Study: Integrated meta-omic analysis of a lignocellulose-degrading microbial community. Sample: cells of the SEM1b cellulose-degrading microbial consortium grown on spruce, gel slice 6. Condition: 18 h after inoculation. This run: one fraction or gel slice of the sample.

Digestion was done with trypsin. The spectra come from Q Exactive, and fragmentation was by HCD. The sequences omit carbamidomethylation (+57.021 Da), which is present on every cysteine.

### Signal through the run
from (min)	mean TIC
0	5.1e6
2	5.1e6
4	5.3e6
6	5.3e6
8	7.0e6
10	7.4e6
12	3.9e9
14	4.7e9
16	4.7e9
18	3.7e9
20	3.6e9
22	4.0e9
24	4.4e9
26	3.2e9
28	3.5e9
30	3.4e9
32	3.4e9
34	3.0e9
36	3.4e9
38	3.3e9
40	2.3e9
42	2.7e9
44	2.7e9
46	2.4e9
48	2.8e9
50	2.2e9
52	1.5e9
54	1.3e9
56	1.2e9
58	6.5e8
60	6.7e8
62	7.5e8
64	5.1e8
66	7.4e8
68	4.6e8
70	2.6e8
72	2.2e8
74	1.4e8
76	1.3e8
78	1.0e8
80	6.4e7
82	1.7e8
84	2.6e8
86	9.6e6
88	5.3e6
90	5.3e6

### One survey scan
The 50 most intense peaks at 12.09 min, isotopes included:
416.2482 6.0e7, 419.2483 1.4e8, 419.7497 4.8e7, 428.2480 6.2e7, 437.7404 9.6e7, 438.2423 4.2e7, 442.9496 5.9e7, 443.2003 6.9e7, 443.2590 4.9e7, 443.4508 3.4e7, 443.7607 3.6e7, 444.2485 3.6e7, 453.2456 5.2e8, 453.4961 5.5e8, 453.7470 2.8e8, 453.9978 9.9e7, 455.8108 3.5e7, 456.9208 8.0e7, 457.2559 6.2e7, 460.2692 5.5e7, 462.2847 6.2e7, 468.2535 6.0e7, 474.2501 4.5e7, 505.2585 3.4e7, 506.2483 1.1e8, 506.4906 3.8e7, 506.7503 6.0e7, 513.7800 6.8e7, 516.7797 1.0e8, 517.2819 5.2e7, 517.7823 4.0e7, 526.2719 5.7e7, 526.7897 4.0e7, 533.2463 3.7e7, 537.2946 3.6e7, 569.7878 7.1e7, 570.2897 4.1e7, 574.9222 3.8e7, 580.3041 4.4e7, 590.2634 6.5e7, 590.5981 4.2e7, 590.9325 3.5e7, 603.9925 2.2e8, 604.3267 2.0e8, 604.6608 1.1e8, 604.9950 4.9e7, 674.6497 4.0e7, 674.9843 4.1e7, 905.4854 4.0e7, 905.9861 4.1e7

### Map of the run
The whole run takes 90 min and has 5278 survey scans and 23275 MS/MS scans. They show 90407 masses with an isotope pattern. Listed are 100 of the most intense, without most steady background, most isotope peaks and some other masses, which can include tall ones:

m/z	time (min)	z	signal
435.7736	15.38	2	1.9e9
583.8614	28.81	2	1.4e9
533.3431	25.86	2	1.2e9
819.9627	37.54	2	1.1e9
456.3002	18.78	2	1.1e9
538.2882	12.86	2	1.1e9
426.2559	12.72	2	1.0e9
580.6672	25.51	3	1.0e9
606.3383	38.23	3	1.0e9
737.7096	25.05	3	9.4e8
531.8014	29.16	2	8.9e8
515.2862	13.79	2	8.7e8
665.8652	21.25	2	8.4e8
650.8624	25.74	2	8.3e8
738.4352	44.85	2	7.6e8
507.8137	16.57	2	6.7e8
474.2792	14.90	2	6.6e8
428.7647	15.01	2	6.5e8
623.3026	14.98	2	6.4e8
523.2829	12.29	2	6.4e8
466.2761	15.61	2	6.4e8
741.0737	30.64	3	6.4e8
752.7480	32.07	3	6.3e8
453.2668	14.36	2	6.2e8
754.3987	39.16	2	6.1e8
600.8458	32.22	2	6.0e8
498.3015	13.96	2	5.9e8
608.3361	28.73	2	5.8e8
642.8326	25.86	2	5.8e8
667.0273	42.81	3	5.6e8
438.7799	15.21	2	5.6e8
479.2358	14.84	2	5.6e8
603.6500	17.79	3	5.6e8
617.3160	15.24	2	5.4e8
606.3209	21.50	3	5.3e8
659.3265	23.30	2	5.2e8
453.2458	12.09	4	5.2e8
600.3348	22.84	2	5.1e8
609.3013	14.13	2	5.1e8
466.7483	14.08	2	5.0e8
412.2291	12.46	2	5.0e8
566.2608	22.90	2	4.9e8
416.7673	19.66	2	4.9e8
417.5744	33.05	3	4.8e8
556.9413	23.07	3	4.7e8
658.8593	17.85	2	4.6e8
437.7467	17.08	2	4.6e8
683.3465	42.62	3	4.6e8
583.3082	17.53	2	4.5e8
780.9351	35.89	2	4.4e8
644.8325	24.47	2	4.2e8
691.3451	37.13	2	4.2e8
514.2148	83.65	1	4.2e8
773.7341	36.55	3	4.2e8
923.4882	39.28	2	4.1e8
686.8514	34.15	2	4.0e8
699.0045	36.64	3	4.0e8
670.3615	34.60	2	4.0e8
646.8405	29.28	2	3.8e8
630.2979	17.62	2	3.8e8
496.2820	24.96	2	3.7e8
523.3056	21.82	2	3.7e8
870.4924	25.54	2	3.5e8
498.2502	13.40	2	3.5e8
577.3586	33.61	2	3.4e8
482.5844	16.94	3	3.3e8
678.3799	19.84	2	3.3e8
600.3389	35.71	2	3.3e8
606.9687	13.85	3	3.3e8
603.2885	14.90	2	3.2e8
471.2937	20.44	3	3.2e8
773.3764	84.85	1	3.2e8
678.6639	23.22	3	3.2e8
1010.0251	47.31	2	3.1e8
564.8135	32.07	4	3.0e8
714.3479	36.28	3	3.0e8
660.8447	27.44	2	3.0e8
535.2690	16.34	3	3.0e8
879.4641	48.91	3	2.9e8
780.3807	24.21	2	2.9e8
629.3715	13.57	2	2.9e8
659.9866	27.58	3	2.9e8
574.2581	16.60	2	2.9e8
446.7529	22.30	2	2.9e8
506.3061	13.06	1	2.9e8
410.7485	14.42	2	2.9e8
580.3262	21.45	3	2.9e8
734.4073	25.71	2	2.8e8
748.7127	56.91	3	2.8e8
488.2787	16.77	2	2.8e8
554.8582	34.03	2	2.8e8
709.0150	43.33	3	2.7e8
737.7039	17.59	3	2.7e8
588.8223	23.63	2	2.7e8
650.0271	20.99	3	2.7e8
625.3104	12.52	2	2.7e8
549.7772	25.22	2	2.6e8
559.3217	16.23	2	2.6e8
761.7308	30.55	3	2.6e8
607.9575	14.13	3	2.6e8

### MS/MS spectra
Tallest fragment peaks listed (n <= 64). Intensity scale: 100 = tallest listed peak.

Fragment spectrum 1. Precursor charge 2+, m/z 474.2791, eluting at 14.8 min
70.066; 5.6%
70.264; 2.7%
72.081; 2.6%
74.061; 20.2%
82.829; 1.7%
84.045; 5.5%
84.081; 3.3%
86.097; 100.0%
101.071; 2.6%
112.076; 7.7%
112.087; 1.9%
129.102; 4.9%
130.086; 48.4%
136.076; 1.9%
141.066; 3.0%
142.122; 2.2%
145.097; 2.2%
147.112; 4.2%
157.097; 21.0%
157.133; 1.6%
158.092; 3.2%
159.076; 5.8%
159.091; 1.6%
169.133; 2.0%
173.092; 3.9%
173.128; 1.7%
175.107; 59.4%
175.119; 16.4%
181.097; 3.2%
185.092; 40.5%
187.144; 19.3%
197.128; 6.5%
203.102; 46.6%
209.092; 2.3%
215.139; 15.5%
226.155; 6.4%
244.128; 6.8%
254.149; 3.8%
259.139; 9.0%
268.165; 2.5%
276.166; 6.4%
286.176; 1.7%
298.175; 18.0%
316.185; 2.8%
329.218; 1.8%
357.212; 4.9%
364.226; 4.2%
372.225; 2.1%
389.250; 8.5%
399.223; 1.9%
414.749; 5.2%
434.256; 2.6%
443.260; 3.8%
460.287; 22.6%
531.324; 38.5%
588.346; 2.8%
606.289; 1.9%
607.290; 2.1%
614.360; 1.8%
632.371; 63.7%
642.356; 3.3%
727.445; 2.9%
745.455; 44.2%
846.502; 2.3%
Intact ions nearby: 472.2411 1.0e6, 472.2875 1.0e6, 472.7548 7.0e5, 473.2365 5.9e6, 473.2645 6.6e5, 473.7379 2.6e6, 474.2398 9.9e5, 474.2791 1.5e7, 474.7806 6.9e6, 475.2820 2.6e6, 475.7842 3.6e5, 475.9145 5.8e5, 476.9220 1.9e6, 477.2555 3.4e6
Best hit: TTLTAAITR (prob. 99%)
From: Elongation factor Tu (tufA, F4LRF2, Tepidanaerobacter acetatoxydans)
Explained peaks: a1 74.06, immonium L/I 86.10, immonium R-17 112.09, int. TA-28 145.10, y1-17 158.09, int. TA 173.09, a2 175.11, y1 175.12, b2-18 185.09, int. TL-28 187.14, int. TL-18 197.13, b2 203.10, int. TL 215.14, int. TAA 244.13, y2-17 259.14, int. LTA-18 268.17, y2 276.17, int. LTA 286.18, b3-18 298.18, b3 316.19, int. LTAA 357.21, y7-18^2+ 364.23, y3-17 372.23, y3 389.25, b4-18 399.22, y8-18^2+ 414.75, y4-17 443.26, y4 460.29, y5 531.32, y6-18 614.36, y6 632.37, y7-18 727.45, y7 745.46, y8 846.50

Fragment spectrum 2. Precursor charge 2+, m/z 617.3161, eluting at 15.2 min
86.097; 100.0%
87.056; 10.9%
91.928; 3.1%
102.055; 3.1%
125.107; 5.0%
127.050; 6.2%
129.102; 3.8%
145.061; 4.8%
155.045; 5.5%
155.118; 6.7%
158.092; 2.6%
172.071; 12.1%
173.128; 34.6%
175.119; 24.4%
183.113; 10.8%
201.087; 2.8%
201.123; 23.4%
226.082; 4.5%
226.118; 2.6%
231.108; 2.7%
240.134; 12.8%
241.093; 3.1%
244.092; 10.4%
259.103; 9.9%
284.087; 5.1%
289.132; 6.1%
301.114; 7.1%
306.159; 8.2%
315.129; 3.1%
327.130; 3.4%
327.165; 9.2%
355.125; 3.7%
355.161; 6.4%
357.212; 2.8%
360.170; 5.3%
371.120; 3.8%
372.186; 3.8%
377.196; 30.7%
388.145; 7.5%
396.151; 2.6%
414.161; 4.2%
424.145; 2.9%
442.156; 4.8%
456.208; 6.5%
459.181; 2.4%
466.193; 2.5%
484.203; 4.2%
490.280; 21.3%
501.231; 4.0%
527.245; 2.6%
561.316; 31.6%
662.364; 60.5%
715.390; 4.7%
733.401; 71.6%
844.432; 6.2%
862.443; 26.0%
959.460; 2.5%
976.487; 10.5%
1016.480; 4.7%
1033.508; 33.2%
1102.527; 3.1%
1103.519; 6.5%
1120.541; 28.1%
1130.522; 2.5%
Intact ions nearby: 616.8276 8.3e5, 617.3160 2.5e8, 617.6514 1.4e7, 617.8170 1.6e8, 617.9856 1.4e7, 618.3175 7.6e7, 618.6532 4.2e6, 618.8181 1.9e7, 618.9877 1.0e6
Best hit: LSGNEATAIAMR (prob. 99%)
From: Pyruvate flavodoxin/ferredoxin oxidoreductase domain protein (Cthe_2392, A3DI15, Acetivibrio thermocellus)
Explained peaks: immonium L/I 86.10, immonium N 87.06, immonium E 102.06, int. SG-18 127.05, int. SG 145.06, y1-17 158.09, int. GN 172.07, a2 173.13, y1 175.12, b2-18 183.11, int. EA 201.09, b2 201.12, int. NE-18 226.08, b3-18 240.13, int. SGN-18 241.09, int. NE 244.09, int. SGN 259.10, y2-17 289.13, int. GNE 301.11, y2 306.16, int. NEA 315.13, b4-17 355.16, int. ATAI 357.21, y3-17 360.17, b4 372.19, y3 377.20, int. SGNE 388.15, b5-17 484.20, y4 490.28, b5 501.23, y5 561.32, y6 662.36, y7-18 715.39, y7 733.40, y8-18 844.43, y8 862.44, y9-17 959.46, y9 976.49, y10-17 1016.48, y10 1033.51, y11-18 1102.53, y11-17 1103.52, y11 1120.54

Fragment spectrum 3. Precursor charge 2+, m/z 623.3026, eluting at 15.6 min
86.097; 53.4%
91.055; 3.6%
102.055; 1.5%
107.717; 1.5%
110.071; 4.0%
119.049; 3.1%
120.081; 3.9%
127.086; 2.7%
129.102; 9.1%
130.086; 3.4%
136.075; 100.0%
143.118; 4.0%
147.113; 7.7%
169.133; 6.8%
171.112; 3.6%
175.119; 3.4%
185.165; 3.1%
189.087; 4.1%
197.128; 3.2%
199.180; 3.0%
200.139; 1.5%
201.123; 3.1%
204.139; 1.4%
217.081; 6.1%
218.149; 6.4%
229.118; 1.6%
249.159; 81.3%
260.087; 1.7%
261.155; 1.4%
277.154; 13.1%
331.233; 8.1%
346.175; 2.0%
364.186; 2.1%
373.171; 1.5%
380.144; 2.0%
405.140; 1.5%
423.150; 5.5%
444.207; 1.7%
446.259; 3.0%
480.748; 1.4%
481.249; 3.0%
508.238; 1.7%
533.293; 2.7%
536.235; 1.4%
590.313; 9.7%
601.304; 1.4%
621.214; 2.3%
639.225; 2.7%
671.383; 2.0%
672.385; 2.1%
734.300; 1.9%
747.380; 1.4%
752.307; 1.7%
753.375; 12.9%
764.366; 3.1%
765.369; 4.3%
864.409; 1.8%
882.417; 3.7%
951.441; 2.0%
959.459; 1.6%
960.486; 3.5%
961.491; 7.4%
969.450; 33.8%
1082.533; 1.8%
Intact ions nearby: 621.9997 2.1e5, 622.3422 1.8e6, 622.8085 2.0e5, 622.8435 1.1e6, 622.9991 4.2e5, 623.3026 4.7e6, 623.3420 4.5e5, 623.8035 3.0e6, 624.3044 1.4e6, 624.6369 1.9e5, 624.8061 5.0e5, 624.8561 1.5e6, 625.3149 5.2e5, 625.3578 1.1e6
Best hit: YISEYGSDLAK (prob. 99%)
From: Pyrophosphate--fructose 6-phosphate 1-phosphotransferase (pfp, A3DCA6, Acetivibrio thermocellus)
Explained peaks: immonium L/I 86.10, immonium E 102.06, y1-18 129.10, y1-17 130.09, immonium Y 136.08, y1 147.11, int. SE-28 189.09, y2-18 200.14, y2-17 201.12, int. SE 217.08, y2 218.15, int. DL 229.12, a2 249.16, int. GSD 260.09, b2 277.15, y3 331.23, b3-18 346.18, b3 364.19, int. GSDL 373.17, int. SEY 380.14, int. YGSD 423.15, y4 446.26, y5 533.29, y6 590.31, y7 753.38, y8-18 864.41, y8 882.42, y9-18 951.44, y9 969.45, y10 1082.53

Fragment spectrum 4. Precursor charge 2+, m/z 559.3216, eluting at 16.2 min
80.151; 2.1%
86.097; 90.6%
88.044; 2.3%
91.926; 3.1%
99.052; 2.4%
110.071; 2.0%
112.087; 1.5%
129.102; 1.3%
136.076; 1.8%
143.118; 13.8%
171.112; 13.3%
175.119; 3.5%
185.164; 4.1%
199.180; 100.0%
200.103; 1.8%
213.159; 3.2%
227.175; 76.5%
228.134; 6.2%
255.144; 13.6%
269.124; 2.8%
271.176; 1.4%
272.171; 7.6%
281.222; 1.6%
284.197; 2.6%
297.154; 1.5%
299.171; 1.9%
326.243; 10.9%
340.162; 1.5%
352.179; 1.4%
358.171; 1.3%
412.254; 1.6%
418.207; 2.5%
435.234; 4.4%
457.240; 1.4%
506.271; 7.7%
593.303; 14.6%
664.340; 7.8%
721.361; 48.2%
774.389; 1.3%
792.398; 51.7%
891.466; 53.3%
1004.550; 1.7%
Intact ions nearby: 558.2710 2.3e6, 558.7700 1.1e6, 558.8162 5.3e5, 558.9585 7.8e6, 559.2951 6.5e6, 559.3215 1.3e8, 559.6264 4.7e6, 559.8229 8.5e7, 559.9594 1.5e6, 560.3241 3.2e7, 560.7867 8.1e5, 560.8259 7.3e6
Best hit: LIVAGASAYPR (prob. 99%)
From: Serine hydroxymethyltransferase (glyA, A3DEB1, Acetivibrio thermocellus)
Explained peaks: immonium L/I 86.10, immonium R-17 112.09, immonium Y 136.08, int. VA-28 143.12, int. VA 171.11, y1 175.12, int. IV-28 185.16, a2 199.18, int. AGA 200.10, int. IV 213.16, b2 227.18, int. VAG 228.13, y2-17 255.14, y2 272.17, int. IVA 284.20, y5^2+ 297.15, int. VAGA 299.17, b3 326.24, y7-18^2+ 352.18, y3-17 418.21, y3 435.23, y4 506.27, y5 593.30, y6 664.34, y7 721.36, y8-18 774.39, y8 792.40, y9 891.47, y10 1004.55

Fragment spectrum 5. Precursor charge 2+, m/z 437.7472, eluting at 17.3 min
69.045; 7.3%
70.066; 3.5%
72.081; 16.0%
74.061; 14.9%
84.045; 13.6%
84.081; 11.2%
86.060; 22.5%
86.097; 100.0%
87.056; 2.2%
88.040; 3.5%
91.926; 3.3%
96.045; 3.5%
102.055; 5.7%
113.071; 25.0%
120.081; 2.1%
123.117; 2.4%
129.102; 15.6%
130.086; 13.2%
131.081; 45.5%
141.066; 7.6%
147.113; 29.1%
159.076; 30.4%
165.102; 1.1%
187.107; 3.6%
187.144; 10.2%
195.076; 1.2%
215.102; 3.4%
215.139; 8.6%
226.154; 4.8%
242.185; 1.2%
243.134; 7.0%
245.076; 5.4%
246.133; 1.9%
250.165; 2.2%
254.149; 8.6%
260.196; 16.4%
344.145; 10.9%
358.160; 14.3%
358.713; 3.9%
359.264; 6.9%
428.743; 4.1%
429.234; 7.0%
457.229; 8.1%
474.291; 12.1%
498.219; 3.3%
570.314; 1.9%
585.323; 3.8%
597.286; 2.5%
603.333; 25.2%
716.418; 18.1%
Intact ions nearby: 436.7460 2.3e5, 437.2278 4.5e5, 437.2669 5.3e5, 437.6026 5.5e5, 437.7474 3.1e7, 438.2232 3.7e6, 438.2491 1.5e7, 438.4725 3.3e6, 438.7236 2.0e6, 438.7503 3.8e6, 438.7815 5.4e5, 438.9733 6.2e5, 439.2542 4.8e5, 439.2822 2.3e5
Best hit: GTLEDVIK (prob. 99%)
From: Malic protein NAD-binding protein (Cthe_0344, A3DCA3, Acetivibrio thermocellus)
Explained peaks: immonium V 72.08, immonium T 74.06, immonium E-18 84.05, immonium K-17 84.08, immonium L/I 86.10, immonium D 88.04, immonium E 102.06, y1-18 129.10, y1-17 130.09, a2 131.08, b2-18 141.07, y1 147.11, b2 159.08, int. DV-28 187.11, int. TL-28 187.14, int. DV 215.10, int. TL 215.14, y2-18 242.19, int. LE 243.13, int. ED 245.08, b3-18 254.15, y2 260.20, int. EDV 344.15, int. LED 358.16, y6^2+ 358.71, y3 359.26, p-18^2+ 428.74, p-17^2+ 429.23, int. LEDV 457.23, y4 474.29, b5-18 498.22, y5-18 585.32, b6-18 597.29, y5 603.33, y6 716.42

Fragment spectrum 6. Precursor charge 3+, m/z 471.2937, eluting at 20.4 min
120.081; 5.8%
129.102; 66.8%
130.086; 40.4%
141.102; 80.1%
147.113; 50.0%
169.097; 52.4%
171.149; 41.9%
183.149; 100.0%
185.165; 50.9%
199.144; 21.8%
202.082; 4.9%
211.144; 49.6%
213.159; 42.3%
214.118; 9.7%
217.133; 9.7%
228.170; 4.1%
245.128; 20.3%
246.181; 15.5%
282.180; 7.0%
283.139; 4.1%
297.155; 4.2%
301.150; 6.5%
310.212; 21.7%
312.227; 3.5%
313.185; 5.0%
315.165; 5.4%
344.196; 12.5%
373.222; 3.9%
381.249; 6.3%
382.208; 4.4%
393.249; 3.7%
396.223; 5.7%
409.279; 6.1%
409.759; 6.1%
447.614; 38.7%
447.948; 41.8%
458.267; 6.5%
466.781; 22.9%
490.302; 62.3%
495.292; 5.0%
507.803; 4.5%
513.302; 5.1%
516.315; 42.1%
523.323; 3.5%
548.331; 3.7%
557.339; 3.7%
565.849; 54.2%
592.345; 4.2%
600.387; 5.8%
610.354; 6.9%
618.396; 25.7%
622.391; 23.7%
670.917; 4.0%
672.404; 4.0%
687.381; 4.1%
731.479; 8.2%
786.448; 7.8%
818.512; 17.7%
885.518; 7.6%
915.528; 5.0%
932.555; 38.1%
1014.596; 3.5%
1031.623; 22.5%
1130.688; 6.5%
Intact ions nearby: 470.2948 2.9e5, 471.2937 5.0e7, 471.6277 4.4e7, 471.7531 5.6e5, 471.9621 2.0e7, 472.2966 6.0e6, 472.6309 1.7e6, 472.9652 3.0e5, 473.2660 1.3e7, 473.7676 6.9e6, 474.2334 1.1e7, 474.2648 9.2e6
Best hit: APIVVNSIKPFVK (prob. 99%)
From: Isocitrate dehydrogenase [NADP] (Cthe_0285, A3DC45, Acetivibrio thermocellus)
Explained peaks: immonium F 120.08, y1-18 129.10, y1-17 130.09, a2 141.10, y1 147.11, b2 169.10, int. VV-28 171.15, int. PI-28 183.15, int. IV-28 185.17, int. VV 199.14, int. NS 202.08, int. PI 211.14, int. IV 213.16, int. VN 214.12, int. PF-28 217.13, y2-18 228.17, int. PF 245.13, y2 246.18, b3 282.18, int. VNS-18 283.14, int. NSI-18 297.16, int. VNS 301.15, int. PIV 310.21, int. IVV 312.23, int. VVN 313.19, int. NSI 315.17, int. PFV 344.20, int. KPF 373.22, b4 381.25, y3 393.25, int. PIVV 409.28, y7^2+ 409.76, y12^3+ 447.61, y12^3+ M+1 447.95, y8-17^2+ 458.27, y8^2+ 466.78, y4 490.30, y9-17^2+ 507.80, y9^2+ 516.32, int. PIVVN 523.32, y10-17^2+ 557.34, y10^2+ 565.85, int. PIVVNS 610.35, y5 618.40, y11^2+ 622.39, y12^2+ 670.92, y6 731.48, y7 818.51, y8-17 915.53, y8 932.56, y9-17 1014.60, y9 1031.62, y10 1130.69

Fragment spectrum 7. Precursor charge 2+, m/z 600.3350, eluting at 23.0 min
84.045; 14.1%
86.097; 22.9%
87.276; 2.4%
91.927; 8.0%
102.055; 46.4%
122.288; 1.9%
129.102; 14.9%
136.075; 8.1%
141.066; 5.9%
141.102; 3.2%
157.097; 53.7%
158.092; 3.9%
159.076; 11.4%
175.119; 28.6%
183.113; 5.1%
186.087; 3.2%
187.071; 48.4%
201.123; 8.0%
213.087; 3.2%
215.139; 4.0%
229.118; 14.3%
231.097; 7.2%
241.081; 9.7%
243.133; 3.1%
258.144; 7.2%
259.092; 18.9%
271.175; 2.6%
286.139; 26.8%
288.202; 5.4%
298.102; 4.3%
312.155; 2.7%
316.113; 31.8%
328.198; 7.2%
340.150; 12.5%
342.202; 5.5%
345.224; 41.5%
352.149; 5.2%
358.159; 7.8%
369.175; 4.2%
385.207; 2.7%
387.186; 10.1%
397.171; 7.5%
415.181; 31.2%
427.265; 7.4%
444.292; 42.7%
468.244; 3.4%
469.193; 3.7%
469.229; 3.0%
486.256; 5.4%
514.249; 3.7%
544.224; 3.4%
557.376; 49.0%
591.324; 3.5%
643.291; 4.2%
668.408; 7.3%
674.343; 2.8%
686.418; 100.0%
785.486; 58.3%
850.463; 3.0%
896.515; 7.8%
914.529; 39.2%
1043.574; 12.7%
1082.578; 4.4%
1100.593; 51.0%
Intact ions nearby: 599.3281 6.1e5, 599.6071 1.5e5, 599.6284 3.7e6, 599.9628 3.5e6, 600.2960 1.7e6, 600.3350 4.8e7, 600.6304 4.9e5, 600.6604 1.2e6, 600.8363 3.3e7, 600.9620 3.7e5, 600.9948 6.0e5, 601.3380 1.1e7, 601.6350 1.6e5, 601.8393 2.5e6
Best hit: VGEEVEIVGLR (prob. 99%)
From: Elongation factor Tu (tuf, B5Y989, Coprothermobacter proteolyticus)
Explained peaks: immonium E-18 84.05, immonium L/I 86.10, immonium E 102.06, a2 129.10, b2 157.10, y1-17 158.09, int. GE-28 159.08, y1 175.12, int. GE 187.07, int. EV-28 201.12, int. EI-28 215.14, int. EV 229.12, int. EE-28 231.10, int. EE-18 241.08, int. EI 243.13, a3 258.14, int. EE 259.09, y2-17 271.18, b3 286.14, y2 288.20, int. GEE-18 298.10, int. GEE 316.11, y3-17 328.20, int. EEV-18 340.15, int. VEI 342.20, y3 345.22, int. EEV 358.16, a4 387.19, b4-18 397.17, b4 415.18, y4-17 427.27, y4 444.29, a5 486.26, b5 514.25, y5 557.38, p-18^2+ 591.32, b6 643.29, y6-18 668.41, y6 686.42, y7 785.49, y8-18 896.52, y8 914.53, y9 1043.57, y10-18 1082.58, y10 1100.59

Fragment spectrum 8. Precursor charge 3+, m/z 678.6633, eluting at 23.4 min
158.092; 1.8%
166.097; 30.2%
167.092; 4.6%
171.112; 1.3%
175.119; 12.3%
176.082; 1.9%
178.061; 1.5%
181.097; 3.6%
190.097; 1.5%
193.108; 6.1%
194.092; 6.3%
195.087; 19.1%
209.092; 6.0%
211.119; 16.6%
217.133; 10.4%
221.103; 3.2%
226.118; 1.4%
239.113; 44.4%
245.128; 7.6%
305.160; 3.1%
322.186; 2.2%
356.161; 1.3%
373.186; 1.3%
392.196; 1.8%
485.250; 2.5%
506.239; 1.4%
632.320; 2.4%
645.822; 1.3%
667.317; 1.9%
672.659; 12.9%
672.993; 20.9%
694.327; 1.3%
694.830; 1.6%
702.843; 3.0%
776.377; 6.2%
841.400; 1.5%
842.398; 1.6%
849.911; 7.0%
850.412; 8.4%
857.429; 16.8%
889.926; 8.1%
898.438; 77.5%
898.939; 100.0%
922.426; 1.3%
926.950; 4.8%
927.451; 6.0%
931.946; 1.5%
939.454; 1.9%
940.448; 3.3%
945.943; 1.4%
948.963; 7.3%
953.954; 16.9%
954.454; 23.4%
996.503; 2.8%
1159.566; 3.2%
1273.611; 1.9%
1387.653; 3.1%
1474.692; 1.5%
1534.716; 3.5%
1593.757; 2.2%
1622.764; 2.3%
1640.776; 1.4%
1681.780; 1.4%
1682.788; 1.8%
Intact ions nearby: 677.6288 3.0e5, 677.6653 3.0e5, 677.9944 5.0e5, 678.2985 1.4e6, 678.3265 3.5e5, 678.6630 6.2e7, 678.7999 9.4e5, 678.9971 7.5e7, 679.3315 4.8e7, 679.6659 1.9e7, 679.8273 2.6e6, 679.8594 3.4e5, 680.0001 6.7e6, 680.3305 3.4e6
Best hit: HTPFFNNYRPQFYFR (prob. 99%)
From: Elongation factor Tu (tuf, A3DJ00, Acetivibrio thermocellus)
Explained peaks: y1-17 158.09, y1 175.12, a2 211.12, int. PF-28 217.13, b2-18 221.10, int. PQ 226.12, b2 239.11, int. PF 245.13, y2-17 305.16, y2 322.19, int. PQF 373.19, int. PFF 392.20, y3 485.25, int. PFFN 506.24, y4 632.32, y9^2+ 645.82, p-18^3+ 672.66, p-17^3+ 672.99, y10-17^2+ 694.33, y10-17^2+ M+1 694.83, y10^2+ 702.84, y11^2+ 776.38, y12-17^2+ 841.40, y12^2+ 849.91, y12^2+ M+1 850.41, y6 857.43, y13-17^2+ 889.93, y13^2+ 898.44, y13^2+ M+1 898.94, y14-17^2+ 940.45, y14^2+ 948.96, y7-17 996.50, y8-17 1159.57, y9-17 1273.61, y10-17 1387.65, y11-17 1534.72, y12-17 1681.78, y12-17 M+1 1682.79

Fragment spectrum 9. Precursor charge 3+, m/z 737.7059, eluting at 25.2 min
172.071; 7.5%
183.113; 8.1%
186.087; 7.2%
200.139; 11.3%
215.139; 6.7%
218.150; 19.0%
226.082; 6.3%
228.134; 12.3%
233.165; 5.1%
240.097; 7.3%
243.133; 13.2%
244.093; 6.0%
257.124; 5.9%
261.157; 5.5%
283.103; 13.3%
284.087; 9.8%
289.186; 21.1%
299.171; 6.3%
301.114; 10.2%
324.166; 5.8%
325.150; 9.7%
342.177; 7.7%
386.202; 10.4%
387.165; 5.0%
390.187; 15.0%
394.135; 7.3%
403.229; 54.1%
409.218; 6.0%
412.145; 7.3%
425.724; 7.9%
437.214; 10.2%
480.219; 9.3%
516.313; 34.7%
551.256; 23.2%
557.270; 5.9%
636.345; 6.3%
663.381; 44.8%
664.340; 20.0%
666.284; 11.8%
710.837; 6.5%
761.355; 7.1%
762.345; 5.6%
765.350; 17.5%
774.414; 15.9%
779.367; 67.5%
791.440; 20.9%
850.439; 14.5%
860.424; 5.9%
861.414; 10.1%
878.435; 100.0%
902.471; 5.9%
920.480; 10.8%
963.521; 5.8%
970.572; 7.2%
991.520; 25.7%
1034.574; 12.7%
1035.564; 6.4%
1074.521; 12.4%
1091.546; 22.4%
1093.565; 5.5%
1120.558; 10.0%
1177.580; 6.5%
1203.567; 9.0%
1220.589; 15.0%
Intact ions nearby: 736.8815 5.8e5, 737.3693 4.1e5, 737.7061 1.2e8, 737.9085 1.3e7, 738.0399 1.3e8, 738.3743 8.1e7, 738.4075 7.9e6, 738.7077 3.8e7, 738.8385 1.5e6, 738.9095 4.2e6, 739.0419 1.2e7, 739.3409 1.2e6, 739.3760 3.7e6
Best hit: LGEHNIDVLEGNEQFINAAK (prob. 99%)
From: Trypsin (P00761, Sus scrofa), a common contaminant
Explained peaks: int. GN 172.07, int. NA 186.09, y2-18 200.14, int. LE-28 215.14, y2 218.15, int. NE-18 226.08, int. NI 228.13, int. FI-28 233.17, int. LE 243.13, int. NE 244.09, int. NAA 257.12, int. FI 261.16, int. EGN-18 283.10, y3 289.19, int. INA 299.17, int. EGN 301.11, y4-17 386.20, b7^2+ 390.19, y4 403.23, a4 409.22, b4 437.21, int. HNID 480.22, y5 516.31, b5 551.26, a6 636.35, y6 663.38, b6 664.34, b13^2+ 710.84, b7-18 761.36, b7-17 762.35, y7-17 774.41, b7 779.37, y7 791.44, a8 850.44, b8-18 860.42, b8-17 861.41, b8 878.44, y8-18 902.47, y8 920.48, a9 963.52, b9 991.52, y10-17 1074.52, y10 1091.55, b10 1120.56, b11 1177.58, y11-17 1203.57, y11 1220.59

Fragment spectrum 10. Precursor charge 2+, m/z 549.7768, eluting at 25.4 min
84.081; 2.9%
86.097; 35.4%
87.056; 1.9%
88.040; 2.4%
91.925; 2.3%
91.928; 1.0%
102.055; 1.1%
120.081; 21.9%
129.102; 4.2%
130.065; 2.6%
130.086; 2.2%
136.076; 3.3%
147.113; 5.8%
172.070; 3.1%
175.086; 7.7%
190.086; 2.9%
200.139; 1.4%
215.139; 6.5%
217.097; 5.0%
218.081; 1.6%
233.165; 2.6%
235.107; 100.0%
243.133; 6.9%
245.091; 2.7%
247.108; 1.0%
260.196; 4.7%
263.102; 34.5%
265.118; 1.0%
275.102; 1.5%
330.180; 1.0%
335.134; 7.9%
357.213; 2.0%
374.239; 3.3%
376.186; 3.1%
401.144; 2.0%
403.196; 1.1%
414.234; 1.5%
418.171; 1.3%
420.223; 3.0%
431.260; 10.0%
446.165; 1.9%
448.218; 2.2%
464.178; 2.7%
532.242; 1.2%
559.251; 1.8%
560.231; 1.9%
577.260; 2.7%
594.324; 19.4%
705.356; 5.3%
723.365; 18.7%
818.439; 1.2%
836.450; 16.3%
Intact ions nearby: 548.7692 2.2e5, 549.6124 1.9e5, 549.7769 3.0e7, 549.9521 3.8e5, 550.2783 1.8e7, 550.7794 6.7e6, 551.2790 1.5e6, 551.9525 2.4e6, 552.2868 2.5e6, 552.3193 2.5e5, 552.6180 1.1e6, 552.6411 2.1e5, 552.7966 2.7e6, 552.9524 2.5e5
Best hit: DFLEYGNIK (prob. 99%)
From: D-3-phosphoglycerate dehydrogenase (Cthe_3035, A3DJV2, Acetivibrio thermocellus)
Explained peaks: immonium K-17 84.08, immonium L/I 86.10, immonium N 87.06, a1 88.04, immonium E 102.06, immonium F 120.08, y1-18 129.10, y1-17 130.09, immonium Y 136.08, y1 147.11, int. GN 172.07, int. LE-28 215.14, a2 235.11, int. LE 243.13, b2-18 245.09, y2 260.20, b2 263.10, int. YGN 335.13, y3-17 357.21, y3 374.24, b3 376.19, y4-17 414.23, y4 431.26, int. YGNI 448.22, int. EYGN 464.18, y5 594.32, y6-18 705.36, y6 723.37, y7-18 818.44, y7 836.45

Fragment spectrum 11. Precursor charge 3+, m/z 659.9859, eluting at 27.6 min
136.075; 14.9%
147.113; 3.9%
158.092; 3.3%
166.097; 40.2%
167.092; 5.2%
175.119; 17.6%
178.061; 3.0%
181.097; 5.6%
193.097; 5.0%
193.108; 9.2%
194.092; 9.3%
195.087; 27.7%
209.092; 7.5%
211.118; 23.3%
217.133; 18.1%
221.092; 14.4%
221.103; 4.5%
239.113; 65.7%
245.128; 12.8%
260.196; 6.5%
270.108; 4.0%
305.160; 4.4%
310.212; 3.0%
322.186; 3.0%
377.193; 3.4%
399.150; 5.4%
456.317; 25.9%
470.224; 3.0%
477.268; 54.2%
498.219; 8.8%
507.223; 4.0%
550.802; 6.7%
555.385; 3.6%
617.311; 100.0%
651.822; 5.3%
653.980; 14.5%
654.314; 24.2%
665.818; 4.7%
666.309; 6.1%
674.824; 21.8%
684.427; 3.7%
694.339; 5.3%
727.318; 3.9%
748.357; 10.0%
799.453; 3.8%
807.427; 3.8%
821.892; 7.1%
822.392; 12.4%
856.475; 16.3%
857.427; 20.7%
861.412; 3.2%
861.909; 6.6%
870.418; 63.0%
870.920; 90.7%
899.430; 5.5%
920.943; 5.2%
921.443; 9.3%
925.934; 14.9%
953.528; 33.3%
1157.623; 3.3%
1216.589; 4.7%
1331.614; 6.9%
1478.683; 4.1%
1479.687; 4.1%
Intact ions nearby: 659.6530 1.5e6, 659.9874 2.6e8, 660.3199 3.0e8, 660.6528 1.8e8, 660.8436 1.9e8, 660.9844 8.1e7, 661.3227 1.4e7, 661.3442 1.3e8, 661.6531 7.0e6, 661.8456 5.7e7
Best hit: HTPFFN(deam)GYRPQFYFR (prob. 99%)
From: Elongation factor Tu (tuf, A0A1H3D2Z4, Tepidimicrobium xylanilyticum)
Explained peaks: immonium Y 136.08, y1-17 158.09, y1 175.12, int. GY-28 193.10, a2 211.12, int. PF-28 217.13, int. GY 221.09, b2-18 221.10, b2 239.11, int. PF 245.13, y2-17 305.16, y2 322.19, int. GYR 377.19, int. PFFN(deam) 507.22, y9^2+ 617.31, p-18^3+ 653.98, p-17^3+ 654.31, y10-17^2+ 666.31, y10^2+ 674.82, b6-18 727.32, y11^2+ 748.36, y12^2+ 821.89, y12^2+ M+1 822.39, y6 857.43, y13-17^2+ 861.91, y13^2+ 870.42, y13^2+ M+1 870.92, y14^2+ 920.94, y14^2+ M+1 921.44, y9-17 1216.59, y10-17 1331.61, y11-17 1478.68, y11-17 M+1 1479.69

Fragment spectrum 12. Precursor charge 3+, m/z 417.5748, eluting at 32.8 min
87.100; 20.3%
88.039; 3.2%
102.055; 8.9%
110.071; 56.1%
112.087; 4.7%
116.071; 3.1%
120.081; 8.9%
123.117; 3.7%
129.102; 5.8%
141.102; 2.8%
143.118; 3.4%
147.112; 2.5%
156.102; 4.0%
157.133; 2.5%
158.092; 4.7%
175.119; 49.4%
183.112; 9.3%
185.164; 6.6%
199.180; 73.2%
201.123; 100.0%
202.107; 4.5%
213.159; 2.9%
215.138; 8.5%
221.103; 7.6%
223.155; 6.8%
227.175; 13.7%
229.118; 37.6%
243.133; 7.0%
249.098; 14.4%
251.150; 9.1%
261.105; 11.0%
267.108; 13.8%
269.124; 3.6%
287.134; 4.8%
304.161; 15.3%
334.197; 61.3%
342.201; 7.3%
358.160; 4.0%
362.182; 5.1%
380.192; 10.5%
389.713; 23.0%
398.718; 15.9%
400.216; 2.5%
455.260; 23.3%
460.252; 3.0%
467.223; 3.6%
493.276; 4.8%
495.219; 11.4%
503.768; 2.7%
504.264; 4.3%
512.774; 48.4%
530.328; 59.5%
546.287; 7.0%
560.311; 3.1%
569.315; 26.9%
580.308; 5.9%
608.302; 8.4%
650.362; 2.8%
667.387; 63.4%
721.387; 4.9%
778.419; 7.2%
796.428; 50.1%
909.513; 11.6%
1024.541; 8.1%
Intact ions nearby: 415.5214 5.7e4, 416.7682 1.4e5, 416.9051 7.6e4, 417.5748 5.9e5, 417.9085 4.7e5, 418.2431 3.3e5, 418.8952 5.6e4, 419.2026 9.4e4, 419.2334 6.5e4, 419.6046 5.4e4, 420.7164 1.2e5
Best hit: ILDIEHLLER (prob. 99%)
From: ABC transporter related protein (Cthe_1862, A3DGK4, Acetivibrio thermocellus)
Explained peaks: immonium D 88.04, immonium E 102.06, immonium H 110.07, immonium R-17 112.09, y1-17 158.09, y1 175.12, a2 199.18, int. LD-28 201.12, int. IE-28 215.14, int. HL-28 223.16, b2 227.18, int. LD 229.12, int. IE 243.13, int. EH-18 249.10, int. HL 251.15, int. EH 267.11, y2-17 287.13, y2 304.16, y5^2+ 334.20, b3 342.20, int. DIE 358.16, int. IEH-18 362.18, int. IEH 380.19, y6-18^2+ 389.71, y6^2+ 398.72, y3-17 400.22, y7^2+ 455.26, int. IEHL 493.28, int. DIEH 495.22, y8-18^2+ 503.77, y8-17^2+ 504.26, y8^2+ 512.77, y4 530.33, y9-18^2+ 560.31, y9^2+ 569.32, y5-17 650.36, y5 667.39, b6 721.39, y6-18 778.42, y6 796.43, y7 909.51, y8 1024.54

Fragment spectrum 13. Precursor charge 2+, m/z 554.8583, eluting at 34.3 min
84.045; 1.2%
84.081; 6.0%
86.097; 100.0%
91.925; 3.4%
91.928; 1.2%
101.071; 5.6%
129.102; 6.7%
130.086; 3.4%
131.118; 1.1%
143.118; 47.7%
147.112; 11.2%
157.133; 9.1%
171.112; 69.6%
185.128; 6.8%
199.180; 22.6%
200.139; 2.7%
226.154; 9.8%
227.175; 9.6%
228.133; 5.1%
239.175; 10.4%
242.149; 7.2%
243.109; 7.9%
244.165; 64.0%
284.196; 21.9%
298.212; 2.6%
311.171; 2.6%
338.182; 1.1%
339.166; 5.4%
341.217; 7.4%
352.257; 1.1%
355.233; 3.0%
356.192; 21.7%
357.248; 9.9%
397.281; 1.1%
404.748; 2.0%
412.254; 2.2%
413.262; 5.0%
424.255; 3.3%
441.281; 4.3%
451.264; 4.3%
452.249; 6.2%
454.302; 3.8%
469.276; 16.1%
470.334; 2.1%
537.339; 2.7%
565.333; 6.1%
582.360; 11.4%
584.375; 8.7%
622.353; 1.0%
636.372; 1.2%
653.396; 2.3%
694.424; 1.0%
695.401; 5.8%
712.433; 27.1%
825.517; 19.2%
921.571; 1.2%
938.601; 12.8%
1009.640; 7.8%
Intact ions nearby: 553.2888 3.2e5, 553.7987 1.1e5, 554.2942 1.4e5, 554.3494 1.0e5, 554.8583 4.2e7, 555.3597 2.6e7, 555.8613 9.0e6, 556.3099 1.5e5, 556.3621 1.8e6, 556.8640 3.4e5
Best hit: VALLQNLLPK (prob. 99%)
From: Phosphoglycerate kinase (pgk, B5Y8I0, Coprothermobacter proteolyticus)
Explained peaks: immonium Q-17 84.05, immonium K-17 84.08, immonium L/I 86.10, immonium Q 101.07, y1-18 129.10, y1-17 130.09, a2 143.12, y1 147.11, int. AL-28 157.13, b2 171.11, int. AL 185.13, int. LL-28 199.18, int. NL-28 200.14, y2-18 226.15, int. LL 227.18, int. NL 228.13, int. LQ 242.15, int. QN 243.11, y2 244.17, b3 284.20, int. ALL 298.21, int. NLL 341.22, int. LLQ 355.23, int. LQN 356.19, y3 357.25, b4 397.28, y7-17^2+ 404.75, y7^2+ 413.26, int. LLQN 469.28, y4 470.33, y5 584.38, b6-17 622.35, y6-17 695.40, y6 712.43, y7 825.52, y8-17 921.57, y8 938.60, y9 1009.64

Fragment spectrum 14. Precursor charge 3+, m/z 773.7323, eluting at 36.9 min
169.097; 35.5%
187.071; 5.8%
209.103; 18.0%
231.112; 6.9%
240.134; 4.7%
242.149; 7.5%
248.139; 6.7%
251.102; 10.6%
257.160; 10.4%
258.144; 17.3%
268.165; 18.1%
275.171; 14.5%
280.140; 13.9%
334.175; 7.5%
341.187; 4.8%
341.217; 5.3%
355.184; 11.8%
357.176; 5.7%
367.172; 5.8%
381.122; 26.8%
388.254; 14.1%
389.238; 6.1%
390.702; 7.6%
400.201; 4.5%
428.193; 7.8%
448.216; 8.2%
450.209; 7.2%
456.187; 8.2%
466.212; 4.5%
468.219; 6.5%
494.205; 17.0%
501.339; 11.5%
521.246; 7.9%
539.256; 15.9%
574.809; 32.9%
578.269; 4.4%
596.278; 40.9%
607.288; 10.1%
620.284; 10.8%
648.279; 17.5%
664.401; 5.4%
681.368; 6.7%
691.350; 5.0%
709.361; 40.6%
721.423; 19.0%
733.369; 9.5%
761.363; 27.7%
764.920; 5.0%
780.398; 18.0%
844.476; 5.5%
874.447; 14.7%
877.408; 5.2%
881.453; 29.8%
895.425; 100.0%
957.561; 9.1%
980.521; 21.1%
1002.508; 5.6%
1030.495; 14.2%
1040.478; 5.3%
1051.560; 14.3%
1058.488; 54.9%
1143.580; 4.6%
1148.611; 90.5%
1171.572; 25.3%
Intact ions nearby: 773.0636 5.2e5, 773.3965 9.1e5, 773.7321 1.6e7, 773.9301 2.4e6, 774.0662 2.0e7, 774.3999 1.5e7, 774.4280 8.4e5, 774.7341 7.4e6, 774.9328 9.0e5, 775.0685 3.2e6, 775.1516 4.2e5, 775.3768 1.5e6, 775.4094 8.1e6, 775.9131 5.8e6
Best hit: AHASTAGLADYLPAVCGYLIQK (prob. 98%)
From: Phosphoglycerate kinase (pgk, A3DBQ0, Acetivibrio thermocellus)
Explained peaks: int. PA 169.10, int. AD 187.07, b2 209.10, int. IQ 242.15, y2-18 257.16, y2-17 258.14, int. PAV 268.17, y2 275.17, b3 280.14, int. GYL 334.18, b8^2+ 355.18, int. GLAD 357.18, b4 367.17, int. CGY 381.12, y3 388.25, b9^2+ 390.70, int. PAVC 428.19, b10^2+ 448.22, b5-18 450.21, b5 468.22, int. CGYL 494.21, y4 501.34, b6-18 521.25, b6 539.26, y10^2+ 574.81, b7-18 578.27, b7 596.28, int. PAVCGY 648.28, y5 664.40, a8 681.37, b8-18 691.35, b8 709.36, y6 721.42, b9 780.40, b10-18 877.41, y7 881.45, b10 895.43, y8 980.52, a11 1030.50, b11-18 1040.48, y9 1051.56, b11 1058.49, a12 1143.58, y10 1148.61, b12 1171.57

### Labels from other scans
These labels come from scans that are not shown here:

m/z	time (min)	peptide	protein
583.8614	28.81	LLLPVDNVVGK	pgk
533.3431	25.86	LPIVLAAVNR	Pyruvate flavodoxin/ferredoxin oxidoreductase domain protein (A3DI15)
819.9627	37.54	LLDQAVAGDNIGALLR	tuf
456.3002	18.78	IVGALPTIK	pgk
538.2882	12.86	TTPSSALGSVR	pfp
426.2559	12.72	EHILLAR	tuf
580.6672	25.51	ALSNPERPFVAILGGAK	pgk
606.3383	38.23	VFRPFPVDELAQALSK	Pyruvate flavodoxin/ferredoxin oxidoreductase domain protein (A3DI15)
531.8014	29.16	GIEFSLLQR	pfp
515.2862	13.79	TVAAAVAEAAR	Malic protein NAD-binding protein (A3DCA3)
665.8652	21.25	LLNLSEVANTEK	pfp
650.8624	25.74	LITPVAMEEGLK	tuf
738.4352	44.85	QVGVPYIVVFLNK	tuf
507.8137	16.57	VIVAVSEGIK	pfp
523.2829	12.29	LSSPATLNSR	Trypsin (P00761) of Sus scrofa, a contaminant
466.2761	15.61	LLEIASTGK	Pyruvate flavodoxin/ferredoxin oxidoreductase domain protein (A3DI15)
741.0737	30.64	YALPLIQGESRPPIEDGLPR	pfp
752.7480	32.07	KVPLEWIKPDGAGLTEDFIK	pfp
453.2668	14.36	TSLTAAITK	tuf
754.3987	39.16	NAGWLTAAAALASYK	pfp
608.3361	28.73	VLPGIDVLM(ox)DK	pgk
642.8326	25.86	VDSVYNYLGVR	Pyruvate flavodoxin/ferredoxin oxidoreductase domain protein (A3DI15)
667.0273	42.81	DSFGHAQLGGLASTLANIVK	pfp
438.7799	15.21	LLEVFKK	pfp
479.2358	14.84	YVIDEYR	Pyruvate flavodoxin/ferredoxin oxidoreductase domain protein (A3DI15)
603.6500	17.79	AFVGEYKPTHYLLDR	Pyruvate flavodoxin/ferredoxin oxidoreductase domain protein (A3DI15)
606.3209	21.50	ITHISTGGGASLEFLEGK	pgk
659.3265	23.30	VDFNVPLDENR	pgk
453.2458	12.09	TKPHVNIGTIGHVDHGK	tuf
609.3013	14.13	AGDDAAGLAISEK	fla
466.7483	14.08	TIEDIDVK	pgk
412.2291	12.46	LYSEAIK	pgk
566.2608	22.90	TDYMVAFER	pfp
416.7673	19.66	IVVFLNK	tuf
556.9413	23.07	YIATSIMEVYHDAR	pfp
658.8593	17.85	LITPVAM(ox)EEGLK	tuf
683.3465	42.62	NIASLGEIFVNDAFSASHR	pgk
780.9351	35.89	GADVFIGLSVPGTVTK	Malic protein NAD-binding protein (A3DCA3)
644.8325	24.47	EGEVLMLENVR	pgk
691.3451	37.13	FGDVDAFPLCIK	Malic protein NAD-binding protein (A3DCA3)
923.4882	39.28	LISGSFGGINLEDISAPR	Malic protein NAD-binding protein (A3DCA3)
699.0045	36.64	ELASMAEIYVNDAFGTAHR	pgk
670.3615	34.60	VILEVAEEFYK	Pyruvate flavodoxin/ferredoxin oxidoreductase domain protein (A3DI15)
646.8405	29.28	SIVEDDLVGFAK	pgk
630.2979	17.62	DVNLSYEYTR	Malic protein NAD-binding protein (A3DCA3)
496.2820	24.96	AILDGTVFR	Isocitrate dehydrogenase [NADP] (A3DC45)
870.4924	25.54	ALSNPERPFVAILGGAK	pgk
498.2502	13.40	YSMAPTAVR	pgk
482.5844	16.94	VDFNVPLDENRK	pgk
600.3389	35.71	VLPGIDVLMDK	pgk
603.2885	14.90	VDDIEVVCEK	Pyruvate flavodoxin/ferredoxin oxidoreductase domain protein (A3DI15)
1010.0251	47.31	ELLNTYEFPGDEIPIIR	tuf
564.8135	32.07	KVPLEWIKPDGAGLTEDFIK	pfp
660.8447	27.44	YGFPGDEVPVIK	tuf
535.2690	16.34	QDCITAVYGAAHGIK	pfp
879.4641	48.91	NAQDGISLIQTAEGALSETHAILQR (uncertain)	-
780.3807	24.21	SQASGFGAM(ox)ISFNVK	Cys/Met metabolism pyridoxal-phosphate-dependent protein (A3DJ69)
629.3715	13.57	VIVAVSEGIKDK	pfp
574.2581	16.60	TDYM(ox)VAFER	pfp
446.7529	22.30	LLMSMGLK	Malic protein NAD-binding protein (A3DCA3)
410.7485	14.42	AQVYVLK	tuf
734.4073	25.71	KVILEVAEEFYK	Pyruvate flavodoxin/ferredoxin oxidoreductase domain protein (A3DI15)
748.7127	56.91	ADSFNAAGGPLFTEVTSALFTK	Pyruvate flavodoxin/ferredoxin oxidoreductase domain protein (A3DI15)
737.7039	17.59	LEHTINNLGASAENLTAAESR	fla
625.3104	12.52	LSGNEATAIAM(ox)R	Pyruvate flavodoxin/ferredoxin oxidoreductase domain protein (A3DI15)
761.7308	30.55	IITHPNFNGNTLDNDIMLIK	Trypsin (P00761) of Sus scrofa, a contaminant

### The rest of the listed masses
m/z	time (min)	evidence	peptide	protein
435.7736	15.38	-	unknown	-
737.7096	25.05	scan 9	LGEHNIDVLEGNEQFINAAK	Trypsin (P00761) of Sus scrofa, a contaminant
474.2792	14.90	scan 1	TTLTAAITR	tufA
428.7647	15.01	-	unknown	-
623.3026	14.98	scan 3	YISEYGSDLAK	pfp
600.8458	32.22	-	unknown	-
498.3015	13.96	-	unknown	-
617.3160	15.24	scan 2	LSGNEATAIAMR	Pyruvate flavodoxin/ferredoxin oxidoreductase domain protein (A3DI15)
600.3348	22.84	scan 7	VGEEVEIVGLR	tuf
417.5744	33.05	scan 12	ILDIEHLLER	ABC transporter related protein (A3DGK4)
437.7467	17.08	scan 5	GTLEDVIK	Malic protein NAD-binding protein (A3DCA3)
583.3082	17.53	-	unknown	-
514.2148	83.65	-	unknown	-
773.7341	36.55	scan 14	AHASTAGLADYLPAVCGYLIQK	pgk
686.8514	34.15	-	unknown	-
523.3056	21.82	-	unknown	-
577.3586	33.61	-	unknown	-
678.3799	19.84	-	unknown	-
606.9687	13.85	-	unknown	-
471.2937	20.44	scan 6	APIVVNSIKPFVK	Isocitrate dehydrogenase [NADP] (A3DC45)
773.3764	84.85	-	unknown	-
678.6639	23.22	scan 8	HTPFFNNYRPQFYFR	tuf
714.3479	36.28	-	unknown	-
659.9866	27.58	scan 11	HTPFFN(deam)GYRPQFYFR	tuf
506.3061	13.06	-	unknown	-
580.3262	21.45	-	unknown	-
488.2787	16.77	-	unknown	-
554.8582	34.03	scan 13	VALLQNLLPK	pgk
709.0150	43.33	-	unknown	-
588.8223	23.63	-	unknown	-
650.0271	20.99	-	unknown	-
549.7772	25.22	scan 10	DFLEYGNIK	D-3-phosphoglycerate dehydrogenase (A3DJV2)
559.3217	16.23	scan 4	LIVAGASAYPR	glyA
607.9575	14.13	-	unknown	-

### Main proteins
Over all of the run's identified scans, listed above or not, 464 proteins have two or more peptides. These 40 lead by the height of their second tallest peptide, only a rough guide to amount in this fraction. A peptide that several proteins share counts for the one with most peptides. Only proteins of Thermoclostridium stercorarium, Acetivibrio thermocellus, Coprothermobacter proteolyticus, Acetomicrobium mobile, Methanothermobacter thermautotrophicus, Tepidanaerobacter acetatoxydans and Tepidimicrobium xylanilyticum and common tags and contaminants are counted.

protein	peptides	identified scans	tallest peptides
Phosphoglycerate kinase (pgk, A3DBQ0, Acetivibrio thermocellus)	34	330	1.4e9 1.1e9 1.0e9
Elongation factor Tu (tuf, A3DJ00, Acetivibrio thermocellus)	37	353	1.1e9 1.0e9 8.3e8
Pyruvate flavodoxin/ferredoxin oxidoreductase domain protein (Cthe_2392, A3DI15, Acetivibrio thermocellus)	38	351	1.2e9 1.0e9 6.4e8
Trypsin (P00761, Sus scrofa), a common contaminant	9	62	1.9e9 9.4e8 6.4e8
Pyrophosphate--fructose 6-phosphate 1-phosphotransferase (pfp, A3DCA6, Acetivibrio thermocellus)	44	339	1.1e9 8.9e8 8.4e8
Malic protein NAD-binding protein (Cthe_0344, A3DCA3, Acetivibrio thermocellus)	38	259	8.7e8 4.6e8 4.4e8
Phosphoglycerate kinase (pgk, B5Y8I0, Coprothermobacter proteolyticus)	29	232	4.6e8 3.8e8 2.8e8
Isocitrate dehydrogenase [NADP] (Cthe_0285, A3DC45, Acetivibrio thermocellus)	35	183	3.7e8 3.2e8 2.4e8
Elongation factor Tu (tuf, B5Y989, Coprothermobacter proteolyticus)	32	257	5.1e8 3.0e8 2.9e8
Flagellin (fla, L7VMT1, Thermoclostridium stercorarium)	6	27	5.1e8 2.7e8 1.7e8
D-3-phosphoglycerate dehydrogenase (Cthe_3035, A3DJV2, Acetivibrio thermocellus)	21	98	2.6e8 2.6e8 2.5e8
Glutamate dehydrogenase (COPRO5265_0158, B5Y6Y1, Coprothermobacter proteolyticus)	17	51	2.3e8 2.2e8 1.9e8
Phosphoglycerate kinase (pgk, F4LQV0, Tepidanaerobacter acetatoxydans)	6	17	2.0e8 2.0e8 1.3e8
Aminotransferase (COPRO5265_1194, B5Y9Q5, Coprothermobacter proteolyticus)	25	103	2.2e8 1.9e8 1.9e8
Serine hydroxymethyltransferase (glyA, A3DEB1, Acetivibrio thermocellus)	23	93	2.6e8 1.9e8 1.7e8
3-phosphoshikimate 1-carboxyvinyltransferase (aroA, A3DGD9, Acetivibrio thermocellus)	28	125	2.4e8 1.7e8 1.2e8
Uroporphyrinogen decarboxylase (URO-D) domain-containing protein (TEPIRE1_0336, U4QIK4, Tepidanaerobacter acetatoxydans)	7	26	2.0e8 1.7e8 1.3e8
Uroporphyrinogen decarboxylase (URO-D) domain-containing protein (TEPIRE1_0326, U4QKJ7, Tepidanaerobacter acetatoxydans)	5	14	2.5e8 1.7e8 5.0e7
Acetate kinase (ackA, O52594, Acetivibrio thermocellus)	32	117	2.1e8 1.5e8 1.5e8
8-amino-7-oxononanoate synthase (COPRO5265_1289, B5Y9Z4, Coprothermobacter proteolyticus)	32	101	1.6e8 1.5e8 1.4e8
Cysteine desulfurase IscS (iscS, A3DDC6, Acetivibrio thermocellus)	16	55	2.2e8 1.5e8 1.0e8
Enolase (eno, F4LQU7, Tepidanaerobacter acetatoxydans)	8	36	1.7e8 1.5e8 9.5e7
Dihydroorotase (COPRO5265_0356, B5Y7H5, Coprothermobacter proteolyticus)	12	25	1.5e8 1.5e8 9.3e7
Coenzyme F420 hydrogenase subunit alpha (frhA, P19496, Methanothermobacter thermautotrophicus)	19	51	1.6e8 1.4e8 7.0e7
L-threonine 3-dehydrogenase Tdh (tdh, L7VMY8, Thermoclostridium stercorarium)	12	40	1.5e8 1.4e8 1.4e8
Phosphoglycerate kinase (pgk, L7VTZ3, Thermoclostridium stercorarium)	14	39	2.3e8 1.4e8 1.3e8
ABC transporter related protein (Cthe_1862, A3DGK4, Acetivibrio thermocellus)	19	135	4.8e8 1.3e8 1.1e8
Pyruvate synthase subunit PorA (Pyruvate oxidoreductasealpha chain) (POR) (Pyruvic-ferredoxin oxidoreductase subunit alpha) (COPRO5265_1197, B5Y9Q8, Coprothermobacter proteolyticus)	14	46	2.0e8 1.3e8 8.2e7
Elongation factor Tu (tuf, A0A1H3D2Z4, Tepidimicrobium xylanilyticum)	10	27	2.9e8 1.3e8 1.1e8
O-acetylhomoserine/O-acetylserine sulfhydrylase (Cthe_1842, A3DGI4, Acetivibrio thermocellus)	23	76	1.2e8 1.2e8 9.7e7
Cys/Met metabolism pyridoxal-phosphate-dependent protein (Cthe_2799, A3DJ69, Acetivibrio thermocellus)	20	43	2.9e8 1.2e8 4.9e7
Extracellular solute-binding protein family 1 (Cthe_1020, A3DE73, Acetivibrio thermocellus)	25	137	1.5e8 1.1e8 9.2e7
Methyl-coenzyme M reductase I subunit beta (mcrB, O27236, Methanothermobacter thermautotrophicus)	25	99	1.5e8 1.1e8 9.1e7
Pyruvate synthase subunit PorA (porA, F4LRY4, Tepidanaerobacter acetatoxydans)	8	26	2.5e8 1.1e8 6.5e7
2-aminoadipate transaminase (SAMN05660923_02478, A0A1H3CEZ7, Tepidimicrobium xylanilyticum)	4	8	2.0e8 1.1e8 1.0e8
PTS-dependent dihydroxyacetone kinase,dihydroxyacetone-binding subunit DhaK (dhaK, F4LS04, Tepidanaerobacter acetatoxydans)	6	9	1.3e8 1.0e8 5.4e7
Enolase (eno, A3DBQ5, Acetivibrio thermocellus)	18	37	1.9e8 9.9e7 4.9e7
Phenylacetate-coenzyme A ligase (Cthe_0615, A3DD21, Acetivibrio thermocellus)	27	54	1.4e8 9.8e7 6.6e7
3-isopropylmalate dehydratase large subunit (leuC, A3DHI4, Acetivibrio thermocellus)	14	137	1.5e8 9.2e7 6.6e7
Serine hydroxymethyltransferase (glyA, B5Y8G6, Coprothermobacter proteolyticus)	16	61	9.5e7 9.0e7 8.4e7